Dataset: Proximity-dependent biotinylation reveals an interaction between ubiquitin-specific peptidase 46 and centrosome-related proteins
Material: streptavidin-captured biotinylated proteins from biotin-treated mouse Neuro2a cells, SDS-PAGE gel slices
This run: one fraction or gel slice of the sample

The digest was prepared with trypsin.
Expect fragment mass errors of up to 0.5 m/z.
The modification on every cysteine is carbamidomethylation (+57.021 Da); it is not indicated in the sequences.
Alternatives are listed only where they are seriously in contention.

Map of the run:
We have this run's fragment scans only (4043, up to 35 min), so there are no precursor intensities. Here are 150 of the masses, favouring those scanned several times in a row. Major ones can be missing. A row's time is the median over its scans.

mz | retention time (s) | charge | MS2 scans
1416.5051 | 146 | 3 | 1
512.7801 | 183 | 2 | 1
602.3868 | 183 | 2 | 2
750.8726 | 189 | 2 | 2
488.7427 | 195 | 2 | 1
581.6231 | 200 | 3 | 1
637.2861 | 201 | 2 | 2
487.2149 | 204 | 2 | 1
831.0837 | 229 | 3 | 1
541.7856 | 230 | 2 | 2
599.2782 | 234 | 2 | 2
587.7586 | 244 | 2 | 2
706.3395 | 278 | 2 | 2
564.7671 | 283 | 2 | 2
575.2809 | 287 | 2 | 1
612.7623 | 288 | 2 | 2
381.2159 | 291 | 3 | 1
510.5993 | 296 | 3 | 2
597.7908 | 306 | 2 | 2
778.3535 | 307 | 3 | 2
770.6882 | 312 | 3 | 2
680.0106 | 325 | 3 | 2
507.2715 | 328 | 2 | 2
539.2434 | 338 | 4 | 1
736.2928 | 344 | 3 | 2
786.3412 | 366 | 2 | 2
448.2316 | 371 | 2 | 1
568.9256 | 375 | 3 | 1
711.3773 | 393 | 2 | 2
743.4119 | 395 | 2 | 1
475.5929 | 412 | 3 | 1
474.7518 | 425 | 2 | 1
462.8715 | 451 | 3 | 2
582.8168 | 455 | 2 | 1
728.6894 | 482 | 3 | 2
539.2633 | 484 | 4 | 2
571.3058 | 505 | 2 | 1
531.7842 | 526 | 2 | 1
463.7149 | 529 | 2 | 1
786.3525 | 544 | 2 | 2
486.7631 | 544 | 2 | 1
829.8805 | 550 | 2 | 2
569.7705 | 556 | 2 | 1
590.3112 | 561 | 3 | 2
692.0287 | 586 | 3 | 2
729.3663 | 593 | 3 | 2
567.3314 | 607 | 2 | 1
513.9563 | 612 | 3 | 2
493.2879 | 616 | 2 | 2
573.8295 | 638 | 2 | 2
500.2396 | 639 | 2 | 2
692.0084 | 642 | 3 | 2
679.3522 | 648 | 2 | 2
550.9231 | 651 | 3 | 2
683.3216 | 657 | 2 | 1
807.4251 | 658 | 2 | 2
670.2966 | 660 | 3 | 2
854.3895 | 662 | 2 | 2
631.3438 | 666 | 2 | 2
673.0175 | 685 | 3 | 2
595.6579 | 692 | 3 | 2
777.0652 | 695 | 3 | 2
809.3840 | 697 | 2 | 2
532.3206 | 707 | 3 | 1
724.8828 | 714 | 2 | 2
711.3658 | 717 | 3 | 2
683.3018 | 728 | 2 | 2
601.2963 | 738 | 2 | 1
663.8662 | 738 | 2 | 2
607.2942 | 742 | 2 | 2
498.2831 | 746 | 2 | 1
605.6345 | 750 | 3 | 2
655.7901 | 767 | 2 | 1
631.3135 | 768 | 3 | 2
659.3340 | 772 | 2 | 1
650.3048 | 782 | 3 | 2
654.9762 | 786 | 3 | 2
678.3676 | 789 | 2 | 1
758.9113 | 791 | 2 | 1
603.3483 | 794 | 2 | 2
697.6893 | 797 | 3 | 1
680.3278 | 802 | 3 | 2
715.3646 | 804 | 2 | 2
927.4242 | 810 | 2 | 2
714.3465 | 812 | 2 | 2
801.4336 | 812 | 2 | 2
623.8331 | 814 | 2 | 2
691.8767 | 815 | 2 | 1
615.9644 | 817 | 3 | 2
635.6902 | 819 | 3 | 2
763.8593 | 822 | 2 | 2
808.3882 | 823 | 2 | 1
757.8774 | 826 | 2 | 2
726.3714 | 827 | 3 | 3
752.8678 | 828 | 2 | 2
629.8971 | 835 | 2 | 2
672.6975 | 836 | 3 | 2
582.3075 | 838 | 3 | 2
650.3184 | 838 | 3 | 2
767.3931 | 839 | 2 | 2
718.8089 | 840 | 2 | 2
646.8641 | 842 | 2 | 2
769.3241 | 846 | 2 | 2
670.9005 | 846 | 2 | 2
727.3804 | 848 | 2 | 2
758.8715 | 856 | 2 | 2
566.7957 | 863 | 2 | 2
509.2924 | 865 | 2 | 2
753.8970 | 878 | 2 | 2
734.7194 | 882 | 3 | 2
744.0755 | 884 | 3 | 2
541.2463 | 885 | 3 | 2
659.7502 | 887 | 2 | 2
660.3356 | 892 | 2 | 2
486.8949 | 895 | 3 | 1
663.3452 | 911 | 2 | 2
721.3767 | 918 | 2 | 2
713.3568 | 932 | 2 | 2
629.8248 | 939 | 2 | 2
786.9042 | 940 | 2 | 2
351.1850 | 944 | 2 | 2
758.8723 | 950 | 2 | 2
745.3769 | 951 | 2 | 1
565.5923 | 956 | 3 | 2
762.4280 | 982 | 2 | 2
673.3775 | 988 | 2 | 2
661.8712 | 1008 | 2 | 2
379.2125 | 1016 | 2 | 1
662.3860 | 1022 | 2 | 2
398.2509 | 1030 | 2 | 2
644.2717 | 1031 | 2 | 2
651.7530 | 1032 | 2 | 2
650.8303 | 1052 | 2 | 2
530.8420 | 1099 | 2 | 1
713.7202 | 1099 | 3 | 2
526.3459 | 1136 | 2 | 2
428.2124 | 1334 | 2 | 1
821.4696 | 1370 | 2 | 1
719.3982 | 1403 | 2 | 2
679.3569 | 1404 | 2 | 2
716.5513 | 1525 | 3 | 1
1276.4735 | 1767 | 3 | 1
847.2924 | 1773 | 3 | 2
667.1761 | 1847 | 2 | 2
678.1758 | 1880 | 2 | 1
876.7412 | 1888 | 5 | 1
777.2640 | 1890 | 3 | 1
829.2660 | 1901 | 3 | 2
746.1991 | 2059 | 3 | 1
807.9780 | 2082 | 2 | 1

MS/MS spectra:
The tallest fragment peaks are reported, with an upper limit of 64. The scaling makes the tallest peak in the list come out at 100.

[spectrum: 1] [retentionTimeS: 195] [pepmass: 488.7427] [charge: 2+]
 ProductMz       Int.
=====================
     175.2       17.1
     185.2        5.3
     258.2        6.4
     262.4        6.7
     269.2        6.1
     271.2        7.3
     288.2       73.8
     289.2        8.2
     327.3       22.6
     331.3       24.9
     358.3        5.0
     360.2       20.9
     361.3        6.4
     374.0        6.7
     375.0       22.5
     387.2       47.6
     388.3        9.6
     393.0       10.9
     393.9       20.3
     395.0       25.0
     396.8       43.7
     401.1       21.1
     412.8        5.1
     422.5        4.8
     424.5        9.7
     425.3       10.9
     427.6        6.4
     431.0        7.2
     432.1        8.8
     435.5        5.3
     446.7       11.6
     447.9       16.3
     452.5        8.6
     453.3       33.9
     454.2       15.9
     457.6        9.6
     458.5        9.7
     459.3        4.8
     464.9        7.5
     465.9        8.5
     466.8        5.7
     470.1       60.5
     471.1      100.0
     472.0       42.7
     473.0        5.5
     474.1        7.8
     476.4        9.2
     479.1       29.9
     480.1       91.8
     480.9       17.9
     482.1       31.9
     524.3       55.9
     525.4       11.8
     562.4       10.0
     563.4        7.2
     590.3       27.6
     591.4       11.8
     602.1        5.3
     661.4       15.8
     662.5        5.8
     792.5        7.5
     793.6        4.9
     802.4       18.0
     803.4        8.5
Call: ALMHHPDR (almost certain)
Source protein: DnaJ homolog subfamily C member 7 (Dnajc7, Q9QYI3)
Annotation: precursor-H2O++ = 480.1; a3 = 288.2; y4 = 524.3; y3 = 387.2; y6++ = 396.8; b4 = 453.3; b5 = 590.3; y5++ = 331.3; b7 = 802.4; y1 = 175.2; y5 = 661.4; b5 M+1 = 591.4; y4 M+1 = 525.4; a4 = 425.3; y3 M+1 = 388.3; b7 M+1 = 803.4; y6 = 792.5; y5 M+1 = 662.5; b2 = 185.2; y6 M+1 = 793.6

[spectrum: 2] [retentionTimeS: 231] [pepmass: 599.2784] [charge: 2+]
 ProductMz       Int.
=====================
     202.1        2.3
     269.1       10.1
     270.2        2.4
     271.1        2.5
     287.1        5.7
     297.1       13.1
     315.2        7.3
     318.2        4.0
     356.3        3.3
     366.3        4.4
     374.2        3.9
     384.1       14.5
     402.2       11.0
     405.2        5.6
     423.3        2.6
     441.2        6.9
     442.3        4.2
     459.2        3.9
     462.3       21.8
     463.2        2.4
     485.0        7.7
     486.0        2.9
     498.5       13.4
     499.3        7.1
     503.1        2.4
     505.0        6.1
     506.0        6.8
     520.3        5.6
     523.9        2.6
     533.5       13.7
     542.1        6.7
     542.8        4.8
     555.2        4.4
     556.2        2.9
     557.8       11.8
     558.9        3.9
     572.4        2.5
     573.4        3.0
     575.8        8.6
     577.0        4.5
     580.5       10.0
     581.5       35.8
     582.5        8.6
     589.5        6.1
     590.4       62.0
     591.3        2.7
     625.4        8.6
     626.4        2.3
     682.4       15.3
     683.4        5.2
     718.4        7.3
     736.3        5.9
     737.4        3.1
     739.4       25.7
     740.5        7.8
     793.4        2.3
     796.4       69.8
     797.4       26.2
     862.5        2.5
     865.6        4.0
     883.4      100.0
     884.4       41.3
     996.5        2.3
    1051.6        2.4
Call: GGSISGGGYGSGGGK (almost certain)
Source protein: Keratin, type II cytoskeletal 2 epidermal (KRT2, P35908, Homo sapiens) (or a close relative), a common contaminant
Annotation: y11 = 883.4; y10 = 796.4; precursor-H2O++ = 590.4; y11 M+1 = 884.4; y10 M+1 = 797.4; y9 = 739.4; y6 = 462.3; y8 = 682.4; b5-H2O = 384.1; y13-H2O++ = 533.5; b4-H2O = 297.1; b5 = 402.2; y7 = 625.4; y9 M+1 = 740.5; b4 = 315.2; b9-H2O = 718.4; b6-H2O = 441.2; b9 = 736.3; a4 = 287.1; y5 = 405.2; y8 M+1 = 683.4; b8-H2O = 555.2; y4 = 318.2; a5 = 374.2; b6 = 459.2; b9 M+1 = 737.4; b8 = 573.4; b11-H2O = 862.5; b14 = 1051.6; y6 M+1 = 463.2; y7 M+1 = 626.4; b10 = 793.4; y12 = 996.5; b3 = 202.1

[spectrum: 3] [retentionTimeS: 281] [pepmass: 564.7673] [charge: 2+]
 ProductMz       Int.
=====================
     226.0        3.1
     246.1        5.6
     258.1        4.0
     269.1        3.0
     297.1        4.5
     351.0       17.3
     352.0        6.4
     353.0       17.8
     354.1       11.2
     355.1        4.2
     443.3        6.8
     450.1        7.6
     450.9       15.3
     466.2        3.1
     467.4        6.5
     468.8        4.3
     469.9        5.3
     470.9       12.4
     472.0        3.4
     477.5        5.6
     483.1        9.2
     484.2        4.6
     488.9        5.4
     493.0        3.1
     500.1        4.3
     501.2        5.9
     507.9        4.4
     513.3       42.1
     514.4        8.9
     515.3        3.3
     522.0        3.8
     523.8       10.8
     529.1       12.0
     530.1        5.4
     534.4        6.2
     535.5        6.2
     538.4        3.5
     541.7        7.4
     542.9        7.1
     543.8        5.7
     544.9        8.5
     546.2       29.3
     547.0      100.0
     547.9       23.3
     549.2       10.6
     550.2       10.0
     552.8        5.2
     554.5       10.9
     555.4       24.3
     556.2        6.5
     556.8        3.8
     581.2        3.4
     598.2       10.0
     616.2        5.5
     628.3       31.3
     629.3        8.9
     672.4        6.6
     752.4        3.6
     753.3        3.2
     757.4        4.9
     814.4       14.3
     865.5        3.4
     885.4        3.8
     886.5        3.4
Call: ENAGEDPGLAR (almost certain)
Source protein: Dermcidin (DCD, P81605, Homo sapiens), a common contaminant
Annotation: y5 = 513.3; y6 = 628.3; y8 = 814.4; b6-H2O = 598.2; b5-H2O = 483.1; y5 M+1 = 514.4; y6 M+1 = 629.3; b5 = 501.2; y2 = 246.1; b6 = 616.2; y7 = 757.4; b3-H2O = 297.1; y9 = 885.4; b8-H2O = 752.4; b9-H2O = 865.5; b2-H2O = 226.0

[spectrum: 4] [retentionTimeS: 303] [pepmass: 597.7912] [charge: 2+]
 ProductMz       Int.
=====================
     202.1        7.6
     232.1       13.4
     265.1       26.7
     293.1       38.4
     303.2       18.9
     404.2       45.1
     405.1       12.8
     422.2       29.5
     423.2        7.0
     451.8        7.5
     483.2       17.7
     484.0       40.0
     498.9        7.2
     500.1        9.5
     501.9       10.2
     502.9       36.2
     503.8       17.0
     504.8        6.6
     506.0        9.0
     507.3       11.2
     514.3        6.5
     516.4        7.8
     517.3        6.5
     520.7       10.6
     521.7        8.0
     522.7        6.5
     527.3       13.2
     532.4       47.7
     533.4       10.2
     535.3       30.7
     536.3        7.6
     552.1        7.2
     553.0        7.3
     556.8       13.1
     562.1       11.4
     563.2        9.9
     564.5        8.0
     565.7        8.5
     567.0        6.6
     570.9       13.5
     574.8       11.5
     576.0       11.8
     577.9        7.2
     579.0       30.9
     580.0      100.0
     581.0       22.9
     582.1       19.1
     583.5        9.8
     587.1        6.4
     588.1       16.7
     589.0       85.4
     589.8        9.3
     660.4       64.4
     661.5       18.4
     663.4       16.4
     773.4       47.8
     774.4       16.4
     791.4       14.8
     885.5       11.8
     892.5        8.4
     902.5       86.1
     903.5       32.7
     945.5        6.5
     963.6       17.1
Call: YEELQQTAGR (almost certain)
Source protein: Keratin, type II cytoskeletal 5 (Krt5, Q922U2) (or a close relative), a common contaminant
Annotation: y8 = 902.5; precursor-H2O++ = 589.0; y6 = 660.4; y7 = 773.4; y5 = 532.4; y4 = 404.2; b2 = 293.1; y8 M+1 = 903.5; b4 = 535.3; b3 = 422.2; a2 = 265.1; y3 = 303.2; y6 M+1 = 661.5; b8 = 963.6; b5 = 663.4; b6 = 791.4; y2 = 232.1; y4 M+1 = 405.1; a4 = 507.3; y5 M+1 = 533.4; b7 = 892.5; y9++ = 516.4; b4 M+1 = 536.3; y8++ = 451.8; b3 M+1 = 423.2; y5-H2O = 514.3; b8-H2O = 945.5

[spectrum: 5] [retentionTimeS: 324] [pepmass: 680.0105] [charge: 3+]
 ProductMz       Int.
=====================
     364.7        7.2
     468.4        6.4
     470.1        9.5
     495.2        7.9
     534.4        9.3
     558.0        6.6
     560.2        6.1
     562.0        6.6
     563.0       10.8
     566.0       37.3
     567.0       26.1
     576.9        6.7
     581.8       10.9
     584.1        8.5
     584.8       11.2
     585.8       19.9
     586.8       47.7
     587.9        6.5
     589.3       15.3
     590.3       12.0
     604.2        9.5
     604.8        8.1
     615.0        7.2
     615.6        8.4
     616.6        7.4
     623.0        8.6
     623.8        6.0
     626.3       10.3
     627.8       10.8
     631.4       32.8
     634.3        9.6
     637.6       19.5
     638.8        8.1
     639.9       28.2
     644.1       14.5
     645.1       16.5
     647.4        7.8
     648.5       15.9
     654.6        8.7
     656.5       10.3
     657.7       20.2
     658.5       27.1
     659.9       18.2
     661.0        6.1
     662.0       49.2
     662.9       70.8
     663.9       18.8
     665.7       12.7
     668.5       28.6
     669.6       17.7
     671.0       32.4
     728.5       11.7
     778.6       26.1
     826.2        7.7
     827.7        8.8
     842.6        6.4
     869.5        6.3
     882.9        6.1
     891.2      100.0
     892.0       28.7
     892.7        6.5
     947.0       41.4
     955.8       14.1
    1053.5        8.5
Call: KEPKPEPMEEDLPENKK (almost certain)
Source protein: Stress-induced-phosphoprotein 1 (Stip1, Q60864)
Annotation: y15++ = 891.2; b16++ = 947.0; y13++ = 778.6; y16+++ = 637.6; y16++ = 955.8; y11++ = 665.7; y6 = 728.5; y6++ = 364.7; y14++ = 842.6

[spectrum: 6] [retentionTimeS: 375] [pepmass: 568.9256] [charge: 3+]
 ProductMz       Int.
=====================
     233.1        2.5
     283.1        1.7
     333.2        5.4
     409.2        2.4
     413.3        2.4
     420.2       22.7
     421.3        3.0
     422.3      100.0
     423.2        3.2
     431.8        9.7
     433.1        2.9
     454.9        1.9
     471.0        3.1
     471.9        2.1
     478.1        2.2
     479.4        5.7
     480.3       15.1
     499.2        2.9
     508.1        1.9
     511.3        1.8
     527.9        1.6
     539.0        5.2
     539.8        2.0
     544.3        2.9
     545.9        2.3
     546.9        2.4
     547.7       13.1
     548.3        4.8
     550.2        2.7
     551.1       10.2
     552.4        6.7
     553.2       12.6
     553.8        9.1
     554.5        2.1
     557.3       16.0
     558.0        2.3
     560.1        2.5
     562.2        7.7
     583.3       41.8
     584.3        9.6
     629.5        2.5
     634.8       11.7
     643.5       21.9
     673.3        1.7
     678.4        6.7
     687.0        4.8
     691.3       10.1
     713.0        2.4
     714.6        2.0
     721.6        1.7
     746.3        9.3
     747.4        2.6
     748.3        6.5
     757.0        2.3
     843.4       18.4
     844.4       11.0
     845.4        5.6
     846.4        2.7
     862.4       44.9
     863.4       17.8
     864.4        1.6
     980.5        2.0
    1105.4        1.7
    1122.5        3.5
Call: RFEEEGNPYYSSAR (almost certain)
Source protein: Methylcrotonoyl-CoA carboxylase beta chain, mitochondrial (Mccc2, Q3ULD5)
Annotation: y7++ = 422.3; b7 = 862.4; y5 = 583.3; y4 = 420.2; b10++ = 643.5; y7 = 843.4; b7 M+1 = 863.4; b8++ = 480.3; b9-H2O++ or b9-NH3++ = 553.2; y7 M+1 = 844.4; b5 = 691.3; b7++ = 431.8; y5 M+1 = 584.3; y6 = 746.3; b4 = 562.2; b6 = 748.3; y8++ = 479.4; y3 = 333.2; b11++ = 687.0; b9 = 1122.5; y4 M+1 = 421.3; b4-H2O = 544.3; b3 = 433.1; y6 M+1 = 747.4

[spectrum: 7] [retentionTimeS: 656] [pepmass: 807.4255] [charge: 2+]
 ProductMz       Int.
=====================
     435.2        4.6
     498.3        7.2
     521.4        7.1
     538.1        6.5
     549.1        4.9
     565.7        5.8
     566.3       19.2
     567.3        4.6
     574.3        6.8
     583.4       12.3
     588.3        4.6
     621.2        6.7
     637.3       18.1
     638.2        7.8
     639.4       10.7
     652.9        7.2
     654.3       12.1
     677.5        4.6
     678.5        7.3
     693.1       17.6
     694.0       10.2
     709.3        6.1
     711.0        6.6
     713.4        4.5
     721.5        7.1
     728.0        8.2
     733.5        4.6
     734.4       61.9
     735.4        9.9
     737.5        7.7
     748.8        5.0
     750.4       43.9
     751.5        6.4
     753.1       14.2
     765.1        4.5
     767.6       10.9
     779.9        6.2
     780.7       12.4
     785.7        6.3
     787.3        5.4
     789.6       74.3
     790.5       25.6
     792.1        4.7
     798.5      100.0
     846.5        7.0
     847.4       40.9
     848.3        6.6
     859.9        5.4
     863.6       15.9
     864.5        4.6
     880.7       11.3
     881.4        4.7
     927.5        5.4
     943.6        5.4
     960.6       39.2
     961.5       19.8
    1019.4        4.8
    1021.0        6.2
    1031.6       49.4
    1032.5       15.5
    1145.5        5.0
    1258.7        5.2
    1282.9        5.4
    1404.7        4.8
Call: QLNNLALLCQNQGK (almost certain)
Source protein: Kinesin light chain (Klc1, A0A5F8MPZ2) (or a close relative)
Annotation: precursor-H2O++ = 798.5; y6 = 734.4; y9 = 1031.6; b7-NH3 = 750.4; y7 = 847.4; y8 = 960.6; y8 M+1 = 961.5; b5-NH3 = 566.3; b6-NH3 = 637.3; b8-NH3 = 863.6; y9 M+1 = 1032.5; b5 = 583.4; b6 = 654.3; b8 = 880.7; b7 = 767.6; y6 M+1 = 735.4; b6-NH3 M+1 = 638.2; y5 = 574.3; y7 M+1 = 848.3; b7-NH3 M+1 = 751.5; y8-NH3 = 943.6; y11 = 1258.7; b5-NH3 M+1 = 567.3; b8-NH3 M+1 = 864.5

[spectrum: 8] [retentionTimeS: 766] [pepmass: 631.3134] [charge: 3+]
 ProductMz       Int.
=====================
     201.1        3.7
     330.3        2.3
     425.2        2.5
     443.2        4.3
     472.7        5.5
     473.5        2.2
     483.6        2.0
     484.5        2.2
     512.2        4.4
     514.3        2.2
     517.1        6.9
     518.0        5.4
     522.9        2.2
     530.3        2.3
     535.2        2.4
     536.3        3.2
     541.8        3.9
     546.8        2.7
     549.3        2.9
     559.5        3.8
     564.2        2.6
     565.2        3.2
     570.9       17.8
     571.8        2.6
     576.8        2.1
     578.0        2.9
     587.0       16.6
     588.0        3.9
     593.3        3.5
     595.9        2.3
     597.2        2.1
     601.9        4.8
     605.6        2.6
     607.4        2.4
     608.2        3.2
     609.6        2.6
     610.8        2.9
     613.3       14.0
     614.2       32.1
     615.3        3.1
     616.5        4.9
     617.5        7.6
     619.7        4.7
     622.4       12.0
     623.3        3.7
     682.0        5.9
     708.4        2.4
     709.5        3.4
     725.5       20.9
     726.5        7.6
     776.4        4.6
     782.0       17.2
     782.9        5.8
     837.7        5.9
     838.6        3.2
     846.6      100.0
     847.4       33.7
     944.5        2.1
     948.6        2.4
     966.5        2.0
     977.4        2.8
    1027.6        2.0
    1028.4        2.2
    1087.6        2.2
Call: TVELSIPADPANLDSEAK with a sodium ion in place of a proton (+21.982 Da); the site is not settled (highly likely)
Source protein: Acetyl-CoA carboxylase 1 (Acaca, Q5SWU9)
Annotation: y16++ = 846.6; y14++ = 725.5; y15++ = 782.0; y13++ = 682.0; y9++ = 472.7; y7 = 776.4; b5-H2O = 512.2; b4 = 443.2; y5 = 549.3; b4-H2O = 425.2; b9 = 948.6; b5 = 530.3; y11++ = 576.8; y9 = 944.5

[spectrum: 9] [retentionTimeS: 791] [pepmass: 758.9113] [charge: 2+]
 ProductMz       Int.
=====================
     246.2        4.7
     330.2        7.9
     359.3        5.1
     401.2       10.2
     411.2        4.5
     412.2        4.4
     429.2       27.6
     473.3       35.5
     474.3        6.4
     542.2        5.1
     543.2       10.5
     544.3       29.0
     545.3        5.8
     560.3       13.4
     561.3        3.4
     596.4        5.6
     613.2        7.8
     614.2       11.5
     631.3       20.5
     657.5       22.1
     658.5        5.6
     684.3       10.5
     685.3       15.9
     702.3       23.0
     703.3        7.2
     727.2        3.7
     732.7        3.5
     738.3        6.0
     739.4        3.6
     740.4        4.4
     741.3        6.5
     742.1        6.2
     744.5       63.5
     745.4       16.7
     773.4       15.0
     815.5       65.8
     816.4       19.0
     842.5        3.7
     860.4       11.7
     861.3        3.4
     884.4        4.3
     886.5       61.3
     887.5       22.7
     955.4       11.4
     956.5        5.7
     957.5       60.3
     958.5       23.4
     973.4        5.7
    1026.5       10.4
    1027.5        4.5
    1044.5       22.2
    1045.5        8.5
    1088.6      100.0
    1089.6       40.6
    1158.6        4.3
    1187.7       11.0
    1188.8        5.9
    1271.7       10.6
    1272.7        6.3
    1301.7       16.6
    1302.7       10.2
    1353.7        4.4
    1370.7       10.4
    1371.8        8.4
Call: SQNVMAAASIANIVK (almost certain)
Source protein: T-complex protein 1 subunit alpha (Tcp1, P11983)
Annotation: y11 = 1088.6; y8 = 815.5; y7 = 744.5; y9 = 886.5; y10 = 957.5; y11 M+1 = 1089.6; y4 = 473.3; y5 = 544.3; b4 = 429.2; y10 M+1 = 958.5; b7 = 702.3; y9 M+1 = 887.5; b11 = 1044.5; y6 = 657.5; b6 = 631.3; y8 M+1 = 816.4; y7 M+1 = 745.4; y13 = 1301.7; b7-NH3 = 685.3; b8 = 773.4; b5 = 560.3; b9 = 860.4; b6-NH3 = 614.2; b10-H2O = 955.4; y12 = 1187.7; b13 = 1271.7; b5-NH3 = 543.2; b7-H2O = 684.3; b11-H2O = 1026.5; b14 = 1370.7; a4 = 401.2; y13 M+1 = 1302.7; b11 M+1 = 1045.5; b14 M+1 = 1371.8; b3 = 330.2; b6-H2O = 613.2; b7 M+1 = 703.3; y4 M+1 = 474.3; b13 M+1 = 1272.7; y12 M+1 = 1188.8; y5 M+1 = 545.3; b10 = 973.4; y6 M+1 = 658.5; b5-H2O = 542.2; y3 = 359.3; y2 = 246.2; b4-H2O = 411.2; b14-NH3 = 1353.7; b12 = 1158.6; b9-H2O = 842.5; b9 M+1 = 861.3; b5 M+1 = 561.3

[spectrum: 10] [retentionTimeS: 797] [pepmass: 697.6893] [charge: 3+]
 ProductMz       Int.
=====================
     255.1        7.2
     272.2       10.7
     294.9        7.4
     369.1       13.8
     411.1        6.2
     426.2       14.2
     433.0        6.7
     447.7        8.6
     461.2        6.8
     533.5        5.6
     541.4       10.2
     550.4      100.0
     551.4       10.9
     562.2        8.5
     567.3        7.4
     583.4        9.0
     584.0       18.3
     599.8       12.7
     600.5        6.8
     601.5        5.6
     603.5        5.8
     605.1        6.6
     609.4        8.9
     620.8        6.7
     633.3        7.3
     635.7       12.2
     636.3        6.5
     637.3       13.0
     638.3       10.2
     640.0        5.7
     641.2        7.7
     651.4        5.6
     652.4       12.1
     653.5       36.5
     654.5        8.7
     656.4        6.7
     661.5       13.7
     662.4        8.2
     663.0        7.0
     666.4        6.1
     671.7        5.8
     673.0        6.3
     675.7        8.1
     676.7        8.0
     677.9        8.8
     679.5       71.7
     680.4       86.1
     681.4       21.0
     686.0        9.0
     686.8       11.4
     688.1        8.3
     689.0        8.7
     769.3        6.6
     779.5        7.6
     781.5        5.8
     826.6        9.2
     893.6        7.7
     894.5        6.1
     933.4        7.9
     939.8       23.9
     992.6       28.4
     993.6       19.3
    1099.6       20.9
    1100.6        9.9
Call: NVLLDPQLVPGGGASEM(+15.99)AVAH (more likely than not)
Source protein: T-complex protein 1 subunit gamma (Cct3, P80318), if the peptide is right
Annotation: y12++ = 550.4; b9 = 992.6; y19++ = 939.8; y12 = 1099.6; b9 M+1 = 993.6; y13++ = 599.8; b6 = 652.4; y12-H2O++ = 541.4; y12 M+1 = 1100.6; y17++ = 826.6; b8 = 893.6; y14++ = 656.4; y16++ = 769.3; b14++ = 666.4

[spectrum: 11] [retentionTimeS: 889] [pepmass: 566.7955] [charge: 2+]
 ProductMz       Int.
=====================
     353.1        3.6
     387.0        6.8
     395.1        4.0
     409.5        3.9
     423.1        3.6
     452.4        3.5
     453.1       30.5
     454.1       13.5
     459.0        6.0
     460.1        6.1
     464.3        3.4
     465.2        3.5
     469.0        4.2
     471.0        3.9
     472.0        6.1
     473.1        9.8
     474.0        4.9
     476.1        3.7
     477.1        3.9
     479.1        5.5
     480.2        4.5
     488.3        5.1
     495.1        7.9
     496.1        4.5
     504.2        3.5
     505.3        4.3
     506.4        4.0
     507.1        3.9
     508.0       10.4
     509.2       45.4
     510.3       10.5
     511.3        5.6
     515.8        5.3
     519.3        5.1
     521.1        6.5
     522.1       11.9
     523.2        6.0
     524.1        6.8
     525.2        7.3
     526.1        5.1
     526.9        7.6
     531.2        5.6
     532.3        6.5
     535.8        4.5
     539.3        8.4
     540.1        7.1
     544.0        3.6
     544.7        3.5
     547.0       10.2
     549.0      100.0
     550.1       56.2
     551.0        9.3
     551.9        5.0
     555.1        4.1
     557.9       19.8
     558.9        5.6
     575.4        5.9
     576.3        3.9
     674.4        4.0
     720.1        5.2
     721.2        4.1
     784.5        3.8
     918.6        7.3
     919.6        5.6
Call: DVDEVSSLLR (highly likely)
Source protein: T-complex protein 1 subunit theta (Cct8, P42932)
Annotation: y9++ = 509.2; precursor-H2O++ = 557.9; b4 = 459.0; y4 = 488.3; y6 = 674.4

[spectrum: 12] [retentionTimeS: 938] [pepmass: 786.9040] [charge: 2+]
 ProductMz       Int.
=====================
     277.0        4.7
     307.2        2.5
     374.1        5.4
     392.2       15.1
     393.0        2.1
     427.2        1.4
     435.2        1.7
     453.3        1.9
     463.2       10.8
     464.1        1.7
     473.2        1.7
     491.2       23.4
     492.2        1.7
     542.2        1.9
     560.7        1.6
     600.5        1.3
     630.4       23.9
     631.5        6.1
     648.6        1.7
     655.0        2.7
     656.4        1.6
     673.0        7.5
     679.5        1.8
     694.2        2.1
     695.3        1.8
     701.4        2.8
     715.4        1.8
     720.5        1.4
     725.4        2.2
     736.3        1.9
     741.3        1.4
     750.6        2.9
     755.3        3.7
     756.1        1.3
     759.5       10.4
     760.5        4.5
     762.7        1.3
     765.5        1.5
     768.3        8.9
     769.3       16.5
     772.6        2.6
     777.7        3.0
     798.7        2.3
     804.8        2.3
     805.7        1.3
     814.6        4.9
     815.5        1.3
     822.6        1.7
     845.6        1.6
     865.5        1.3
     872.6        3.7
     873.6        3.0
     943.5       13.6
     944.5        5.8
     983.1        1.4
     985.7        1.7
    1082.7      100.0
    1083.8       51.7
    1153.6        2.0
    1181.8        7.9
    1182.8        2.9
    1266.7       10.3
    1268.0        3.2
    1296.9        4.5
Call: M(+15.99)EDVPLLEPLICK (almost certain)
Source protein: WD repeat-containing protein 20 (Wdr20, Q3UWE6)
Annotation: y9 = 1082.7; y9 M+1 = 1083.8; y5 = 630.4; b4 = 491.2; b3 = 392.2; b8 = 943.5; a4 = 463.2; y6 = 759.5; b11 = 1266.7; y10 = 1181.8; y5 M+1 = 631.5; b8 M+1 = 944.5; b3-H2O = 374.1; b7 = 814.6; b2 = 277.0; y11 = 1296.9; y6 M+1 = 760.5; y7 = 872.6; y10 M+1 = 1182.8; b6 = 701.4; y2 = 307.2; b3 M+1 = 393.0; b10 = 1153.6; b4 M+1 = 492.2; b7 M+1 = 815.5

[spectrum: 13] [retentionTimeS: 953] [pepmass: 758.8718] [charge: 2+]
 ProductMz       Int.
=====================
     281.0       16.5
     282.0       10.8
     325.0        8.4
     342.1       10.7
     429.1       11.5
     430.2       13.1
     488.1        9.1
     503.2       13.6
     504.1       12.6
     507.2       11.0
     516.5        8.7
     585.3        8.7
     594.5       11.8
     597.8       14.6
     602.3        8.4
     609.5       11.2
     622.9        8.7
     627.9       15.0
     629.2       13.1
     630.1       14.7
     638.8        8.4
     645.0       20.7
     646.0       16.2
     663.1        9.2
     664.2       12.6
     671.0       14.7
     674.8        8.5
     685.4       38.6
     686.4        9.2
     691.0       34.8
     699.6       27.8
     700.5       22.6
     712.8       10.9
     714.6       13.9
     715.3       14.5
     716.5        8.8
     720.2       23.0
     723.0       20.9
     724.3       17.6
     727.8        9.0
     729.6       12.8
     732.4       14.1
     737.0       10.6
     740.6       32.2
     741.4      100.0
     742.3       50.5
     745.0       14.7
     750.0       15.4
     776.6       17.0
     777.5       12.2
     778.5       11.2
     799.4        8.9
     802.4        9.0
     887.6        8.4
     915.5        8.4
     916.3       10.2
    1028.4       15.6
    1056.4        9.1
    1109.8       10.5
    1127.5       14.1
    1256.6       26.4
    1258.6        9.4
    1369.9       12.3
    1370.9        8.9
Call: AGDTVGEGDLLVELE (highly likely)
Source protein: Propionyl-CoA carboxylase alpha chain, mitochondrial (Pcca, Q91ZA3)
Annotation: b13 = 1256.6; b11 = 1028.4; precursor-H2O++ = 750.0; b7 = 630.1; y6 = 715.3; b12 = 1127.5; b9 = 802.4; y6 M+1 = 716.5; y8 = 887.6; y5 = 602.3

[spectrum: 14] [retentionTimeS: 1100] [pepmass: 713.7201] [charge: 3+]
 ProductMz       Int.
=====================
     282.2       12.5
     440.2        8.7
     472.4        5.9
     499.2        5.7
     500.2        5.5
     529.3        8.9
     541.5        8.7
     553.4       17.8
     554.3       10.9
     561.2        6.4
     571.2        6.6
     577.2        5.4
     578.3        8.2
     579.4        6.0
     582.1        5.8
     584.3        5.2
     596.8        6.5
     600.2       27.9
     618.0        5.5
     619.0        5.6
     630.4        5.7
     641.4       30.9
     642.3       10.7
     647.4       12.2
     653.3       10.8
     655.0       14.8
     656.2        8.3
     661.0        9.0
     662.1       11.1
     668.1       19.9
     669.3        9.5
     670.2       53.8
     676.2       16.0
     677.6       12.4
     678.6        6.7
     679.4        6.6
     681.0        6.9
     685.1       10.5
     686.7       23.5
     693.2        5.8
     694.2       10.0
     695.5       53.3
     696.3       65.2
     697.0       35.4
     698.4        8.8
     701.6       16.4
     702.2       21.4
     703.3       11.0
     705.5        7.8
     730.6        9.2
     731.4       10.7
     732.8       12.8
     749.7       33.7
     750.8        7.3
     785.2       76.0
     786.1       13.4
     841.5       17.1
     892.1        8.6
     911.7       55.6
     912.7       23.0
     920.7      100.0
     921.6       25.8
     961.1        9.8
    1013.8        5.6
Call: (+42.01)-ASVGTLAFDEYGRPFLIIK (more likely than not)
Source protein: T-complex protein 1 subunit epsilon (Cct5, P80316), if the peptide is right
Annotation: y16++ = 920.7; y13++ = 785.2; b13-H2O++ = 696.3; y16-H2O++ = 911.7; y12++ = 749.7; b6-H2O = 553.4; y14++ = 841.5; y11++ or y18+++ = 676.2; b3-H2O = 282.2; y17+++ = 647.4; y6 = 730.6; b5-H2O = 440.2; y15++ = 892.1; b13++ = 705.5; b6 = 571.2; y8++ = 472.4; y18++ = 1013.8

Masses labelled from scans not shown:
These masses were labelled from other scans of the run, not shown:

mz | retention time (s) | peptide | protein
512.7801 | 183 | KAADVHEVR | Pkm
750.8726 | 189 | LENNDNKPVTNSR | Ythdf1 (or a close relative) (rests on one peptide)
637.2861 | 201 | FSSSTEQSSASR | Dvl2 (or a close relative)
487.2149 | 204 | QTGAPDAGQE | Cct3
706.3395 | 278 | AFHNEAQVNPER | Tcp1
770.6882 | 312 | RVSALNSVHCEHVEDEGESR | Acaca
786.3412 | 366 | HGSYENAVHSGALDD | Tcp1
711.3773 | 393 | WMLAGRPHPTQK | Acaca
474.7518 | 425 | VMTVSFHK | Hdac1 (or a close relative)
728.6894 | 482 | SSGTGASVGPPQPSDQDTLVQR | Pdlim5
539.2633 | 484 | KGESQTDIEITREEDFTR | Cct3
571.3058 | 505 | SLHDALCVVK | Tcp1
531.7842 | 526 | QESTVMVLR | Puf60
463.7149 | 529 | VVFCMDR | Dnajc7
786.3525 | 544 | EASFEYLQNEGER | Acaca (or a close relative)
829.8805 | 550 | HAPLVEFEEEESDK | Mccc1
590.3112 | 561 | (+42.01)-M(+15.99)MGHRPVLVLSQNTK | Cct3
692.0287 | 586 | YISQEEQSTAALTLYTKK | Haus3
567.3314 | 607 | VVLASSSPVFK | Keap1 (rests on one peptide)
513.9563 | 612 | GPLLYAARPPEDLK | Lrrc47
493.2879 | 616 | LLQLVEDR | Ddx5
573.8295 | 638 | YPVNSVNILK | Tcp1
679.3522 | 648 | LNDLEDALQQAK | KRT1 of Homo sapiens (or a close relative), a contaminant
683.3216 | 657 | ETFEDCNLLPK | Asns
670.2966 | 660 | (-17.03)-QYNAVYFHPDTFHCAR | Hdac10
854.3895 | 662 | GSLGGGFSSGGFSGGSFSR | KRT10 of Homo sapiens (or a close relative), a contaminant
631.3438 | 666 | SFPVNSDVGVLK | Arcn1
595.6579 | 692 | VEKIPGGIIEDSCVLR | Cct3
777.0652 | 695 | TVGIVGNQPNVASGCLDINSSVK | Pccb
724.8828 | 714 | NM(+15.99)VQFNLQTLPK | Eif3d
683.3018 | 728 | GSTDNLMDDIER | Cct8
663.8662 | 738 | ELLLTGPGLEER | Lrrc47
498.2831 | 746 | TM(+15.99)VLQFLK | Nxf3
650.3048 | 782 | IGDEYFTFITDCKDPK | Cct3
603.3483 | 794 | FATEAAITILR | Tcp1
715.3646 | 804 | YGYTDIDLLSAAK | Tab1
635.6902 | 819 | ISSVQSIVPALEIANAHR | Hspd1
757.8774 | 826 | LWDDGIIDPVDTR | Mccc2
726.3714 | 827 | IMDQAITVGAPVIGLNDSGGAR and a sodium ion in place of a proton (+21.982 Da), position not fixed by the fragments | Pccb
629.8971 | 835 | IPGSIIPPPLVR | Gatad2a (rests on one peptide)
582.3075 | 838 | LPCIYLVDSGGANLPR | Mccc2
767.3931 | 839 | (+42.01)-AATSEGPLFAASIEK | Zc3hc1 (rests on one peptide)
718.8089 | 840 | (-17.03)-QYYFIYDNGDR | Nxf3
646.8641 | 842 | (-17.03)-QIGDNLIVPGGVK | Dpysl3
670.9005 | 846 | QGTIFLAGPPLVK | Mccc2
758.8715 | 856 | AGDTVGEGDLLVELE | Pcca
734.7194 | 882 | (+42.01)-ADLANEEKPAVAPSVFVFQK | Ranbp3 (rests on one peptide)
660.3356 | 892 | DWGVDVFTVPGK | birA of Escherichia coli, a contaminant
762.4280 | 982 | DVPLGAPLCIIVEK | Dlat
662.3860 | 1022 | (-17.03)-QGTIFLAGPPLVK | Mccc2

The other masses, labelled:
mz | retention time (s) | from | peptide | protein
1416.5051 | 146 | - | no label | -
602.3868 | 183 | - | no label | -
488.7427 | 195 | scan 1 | ALMHHPDR | Dnajc7
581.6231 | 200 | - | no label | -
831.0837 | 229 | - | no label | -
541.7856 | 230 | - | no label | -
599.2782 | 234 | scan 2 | GGSISGGGYGSGGGK | KRT2 of Homo sapiens (or a close relative), a contaminant
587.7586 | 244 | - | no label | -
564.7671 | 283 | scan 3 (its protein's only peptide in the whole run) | ENAGEDPGLAR | DCD of Homo sapiens, a contaminant (rests on one peptide)
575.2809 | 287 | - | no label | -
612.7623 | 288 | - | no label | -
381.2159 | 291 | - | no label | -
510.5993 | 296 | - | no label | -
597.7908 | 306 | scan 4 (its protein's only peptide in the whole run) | YEELQQTAGR | Krt5 (or a close relative), a contaminant (rests on one peptide)
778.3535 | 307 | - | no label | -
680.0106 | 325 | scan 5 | KEPKPEPMEEDLPENKK | Stip1
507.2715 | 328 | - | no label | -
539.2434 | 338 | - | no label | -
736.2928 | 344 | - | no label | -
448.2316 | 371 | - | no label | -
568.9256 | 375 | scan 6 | RFEEEGNPYYSSAR | Mccc2
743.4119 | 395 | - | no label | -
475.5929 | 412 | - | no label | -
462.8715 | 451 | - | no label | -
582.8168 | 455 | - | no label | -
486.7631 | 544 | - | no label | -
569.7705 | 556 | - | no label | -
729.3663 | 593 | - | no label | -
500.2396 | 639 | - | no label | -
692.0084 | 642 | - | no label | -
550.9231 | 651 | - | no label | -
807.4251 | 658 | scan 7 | QLNNLALLCQNQGK | Klc1 (or a close relative)
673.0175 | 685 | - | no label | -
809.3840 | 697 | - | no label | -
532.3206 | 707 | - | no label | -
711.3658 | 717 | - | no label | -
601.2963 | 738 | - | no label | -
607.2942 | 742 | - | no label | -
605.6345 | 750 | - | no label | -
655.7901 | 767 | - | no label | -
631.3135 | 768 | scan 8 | TVELSIPADPANLDSEAK with a sodium ion in place of a proton (+21.982 Da); the site is not settled | Acaca
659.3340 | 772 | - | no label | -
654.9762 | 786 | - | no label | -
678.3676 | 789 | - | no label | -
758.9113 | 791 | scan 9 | SQNVMAAASIANIVK | Tcp1
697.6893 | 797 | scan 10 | NVLLDPQLVPGGGASEM(+15.99)AVAH (uncertain) | Cct3, if the peptide is right
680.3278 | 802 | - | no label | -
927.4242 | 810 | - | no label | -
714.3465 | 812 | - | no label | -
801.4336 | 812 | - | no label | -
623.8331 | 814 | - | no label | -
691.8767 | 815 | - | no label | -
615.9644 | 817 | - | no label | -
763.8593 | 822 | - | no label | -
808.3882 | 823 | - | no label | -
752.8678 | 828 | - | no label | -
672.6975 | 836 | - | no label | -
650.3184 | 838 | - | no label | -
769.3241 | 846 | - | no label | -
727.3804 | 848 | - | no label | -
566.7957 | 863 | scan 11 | DVDEVSSLLR | Cct8
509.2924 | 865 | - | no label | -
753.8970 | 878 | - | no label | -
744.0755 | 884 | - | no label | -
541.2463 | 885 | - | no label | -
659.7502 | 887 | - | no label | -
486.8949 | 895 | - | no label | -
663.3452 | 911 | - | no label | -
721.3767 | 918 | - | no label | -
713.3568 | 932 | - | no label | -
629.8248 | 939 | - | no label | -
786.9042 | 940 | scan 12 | M(+15.99)EDVPLLEPLICK | Wdr20
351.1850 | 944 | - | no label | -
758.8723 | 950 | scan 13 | AGDTVGEGDLLVELE | Pcca
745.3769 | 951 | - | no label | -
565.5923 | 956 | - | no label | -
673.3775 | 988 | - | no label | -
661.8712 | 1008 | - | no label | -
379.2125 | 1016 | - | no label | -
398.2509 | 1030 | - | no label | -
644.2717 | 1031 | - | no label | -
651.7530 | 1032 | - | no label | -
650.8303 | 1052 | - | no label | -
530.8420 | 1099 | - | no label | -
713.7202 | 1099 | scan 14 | (+42.01)-ASVGTLAFDEYGRPFLIIK (uncertain) | Cct5, if the peptide is right
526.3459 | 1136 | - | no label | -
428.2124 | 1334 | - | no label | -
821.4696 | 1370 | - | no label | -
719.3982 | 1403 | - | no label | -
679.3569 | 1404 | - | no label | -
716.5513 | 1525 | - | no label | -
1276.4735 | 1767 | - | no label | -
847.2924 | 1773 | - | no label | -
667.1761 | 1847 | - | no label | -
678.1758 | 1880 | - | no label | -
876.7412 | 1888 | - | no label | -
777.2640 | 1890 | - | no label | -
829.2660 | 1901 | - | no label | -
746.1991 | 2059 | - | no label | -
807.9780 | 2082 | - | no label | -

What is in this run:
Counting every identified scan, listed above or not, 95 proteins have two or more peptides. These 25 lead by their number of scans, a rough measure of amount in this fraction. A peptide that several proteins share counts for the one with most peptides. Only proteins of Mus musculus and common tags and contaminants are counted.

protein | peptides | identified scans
Acetyl-CoA carboxylase 1 (Acaca, Q5SWU9) | 59 | 76
T-complex protein 1 subunit gamma (Cct3, P80318) | 44 | 72
T-complex protein 1 subunit theta (Cct8, P42932) | 43 | 72
Pyruvate carboxylase, mitochondrial (Pc, Q05920) | 44 | 60
T-complex protein 1 subunit alpha (Tcp1, P11983) | 34 | 60
Methylcrotonoyl-CoA carboxylase beta chain, mitochondrial (Mccc2, Q3ULD5) | 33 | 55
T-complex protein 1 subunit epsilon (Cct5, P80316) | 34 | 51
Keratin, type II cytoskeletal 1 (KRT1, P04264, Homo sapiens), a common contaminant | 29 | 38
T-complex protein 1 subunit zeta (Cct6a, P80317) | 26 | 35
WD repeat-containing protein 20 (Wdr20, Q3UWE6) | 23 | 33
60 kDa heat shock protein, mitochondrial (Hspd1, P63038) | 25 | 30
Probable ATP-dependent RNA helicase DDX5 (Ddx5, Q61656) | 23 | 28
Methylcrotonoyl-CoA carboxylase subunit alpha, mitochondrial (Mccc1, Q99MR8) | 21 | 27
Keratin, type I cytoskeletal 10 (KRT10, P13645, Homo sapiens), a common contaminant | 19 | 27
Poly(U)-binding-splicing factor PUF60 (Puf60, Q3UEB3) | 17 | 27
Propionyl-CoA carboxylase alpha chain, mitochondrial (Pcca, Q91ZA3) | 24 | 26
DnaJ homolog subfamily C member 7 (Dnajc7, Q9QYI3) | 21 | 23
Keratin, type II cytoskeletal 2 epidermal (KRT2, P35908, Homo sapiens), a common contaminant | 19 | 23
Propionyl-CoA carboxylase beta chain, mitochondrial (Pccb, Q99MN9) | 18 | 23
Trypsin (P00761, Sus scrofa), a common contaminant | 9 | 23
Coatomer subunit delta (Arcn1, Q5XJY5) | 20 | 22
Stress-induced-phosphoprotein 1 (Stip1, Q60864) | 19 | 20
Dihydrolipoyllysine-residue acetyltransferase component of pyruvate dehydrogenase complex, mitochondrial (Dlat, Q8BMF4) | 14 | 20
Keratin, type I cytoskeletal 9 (KRT9, P35527, Homo sapiens), a common contaminant | 14 | 20
Heat shock cognate 71 kDa protein (Hspa8, P63017) | 19 | 19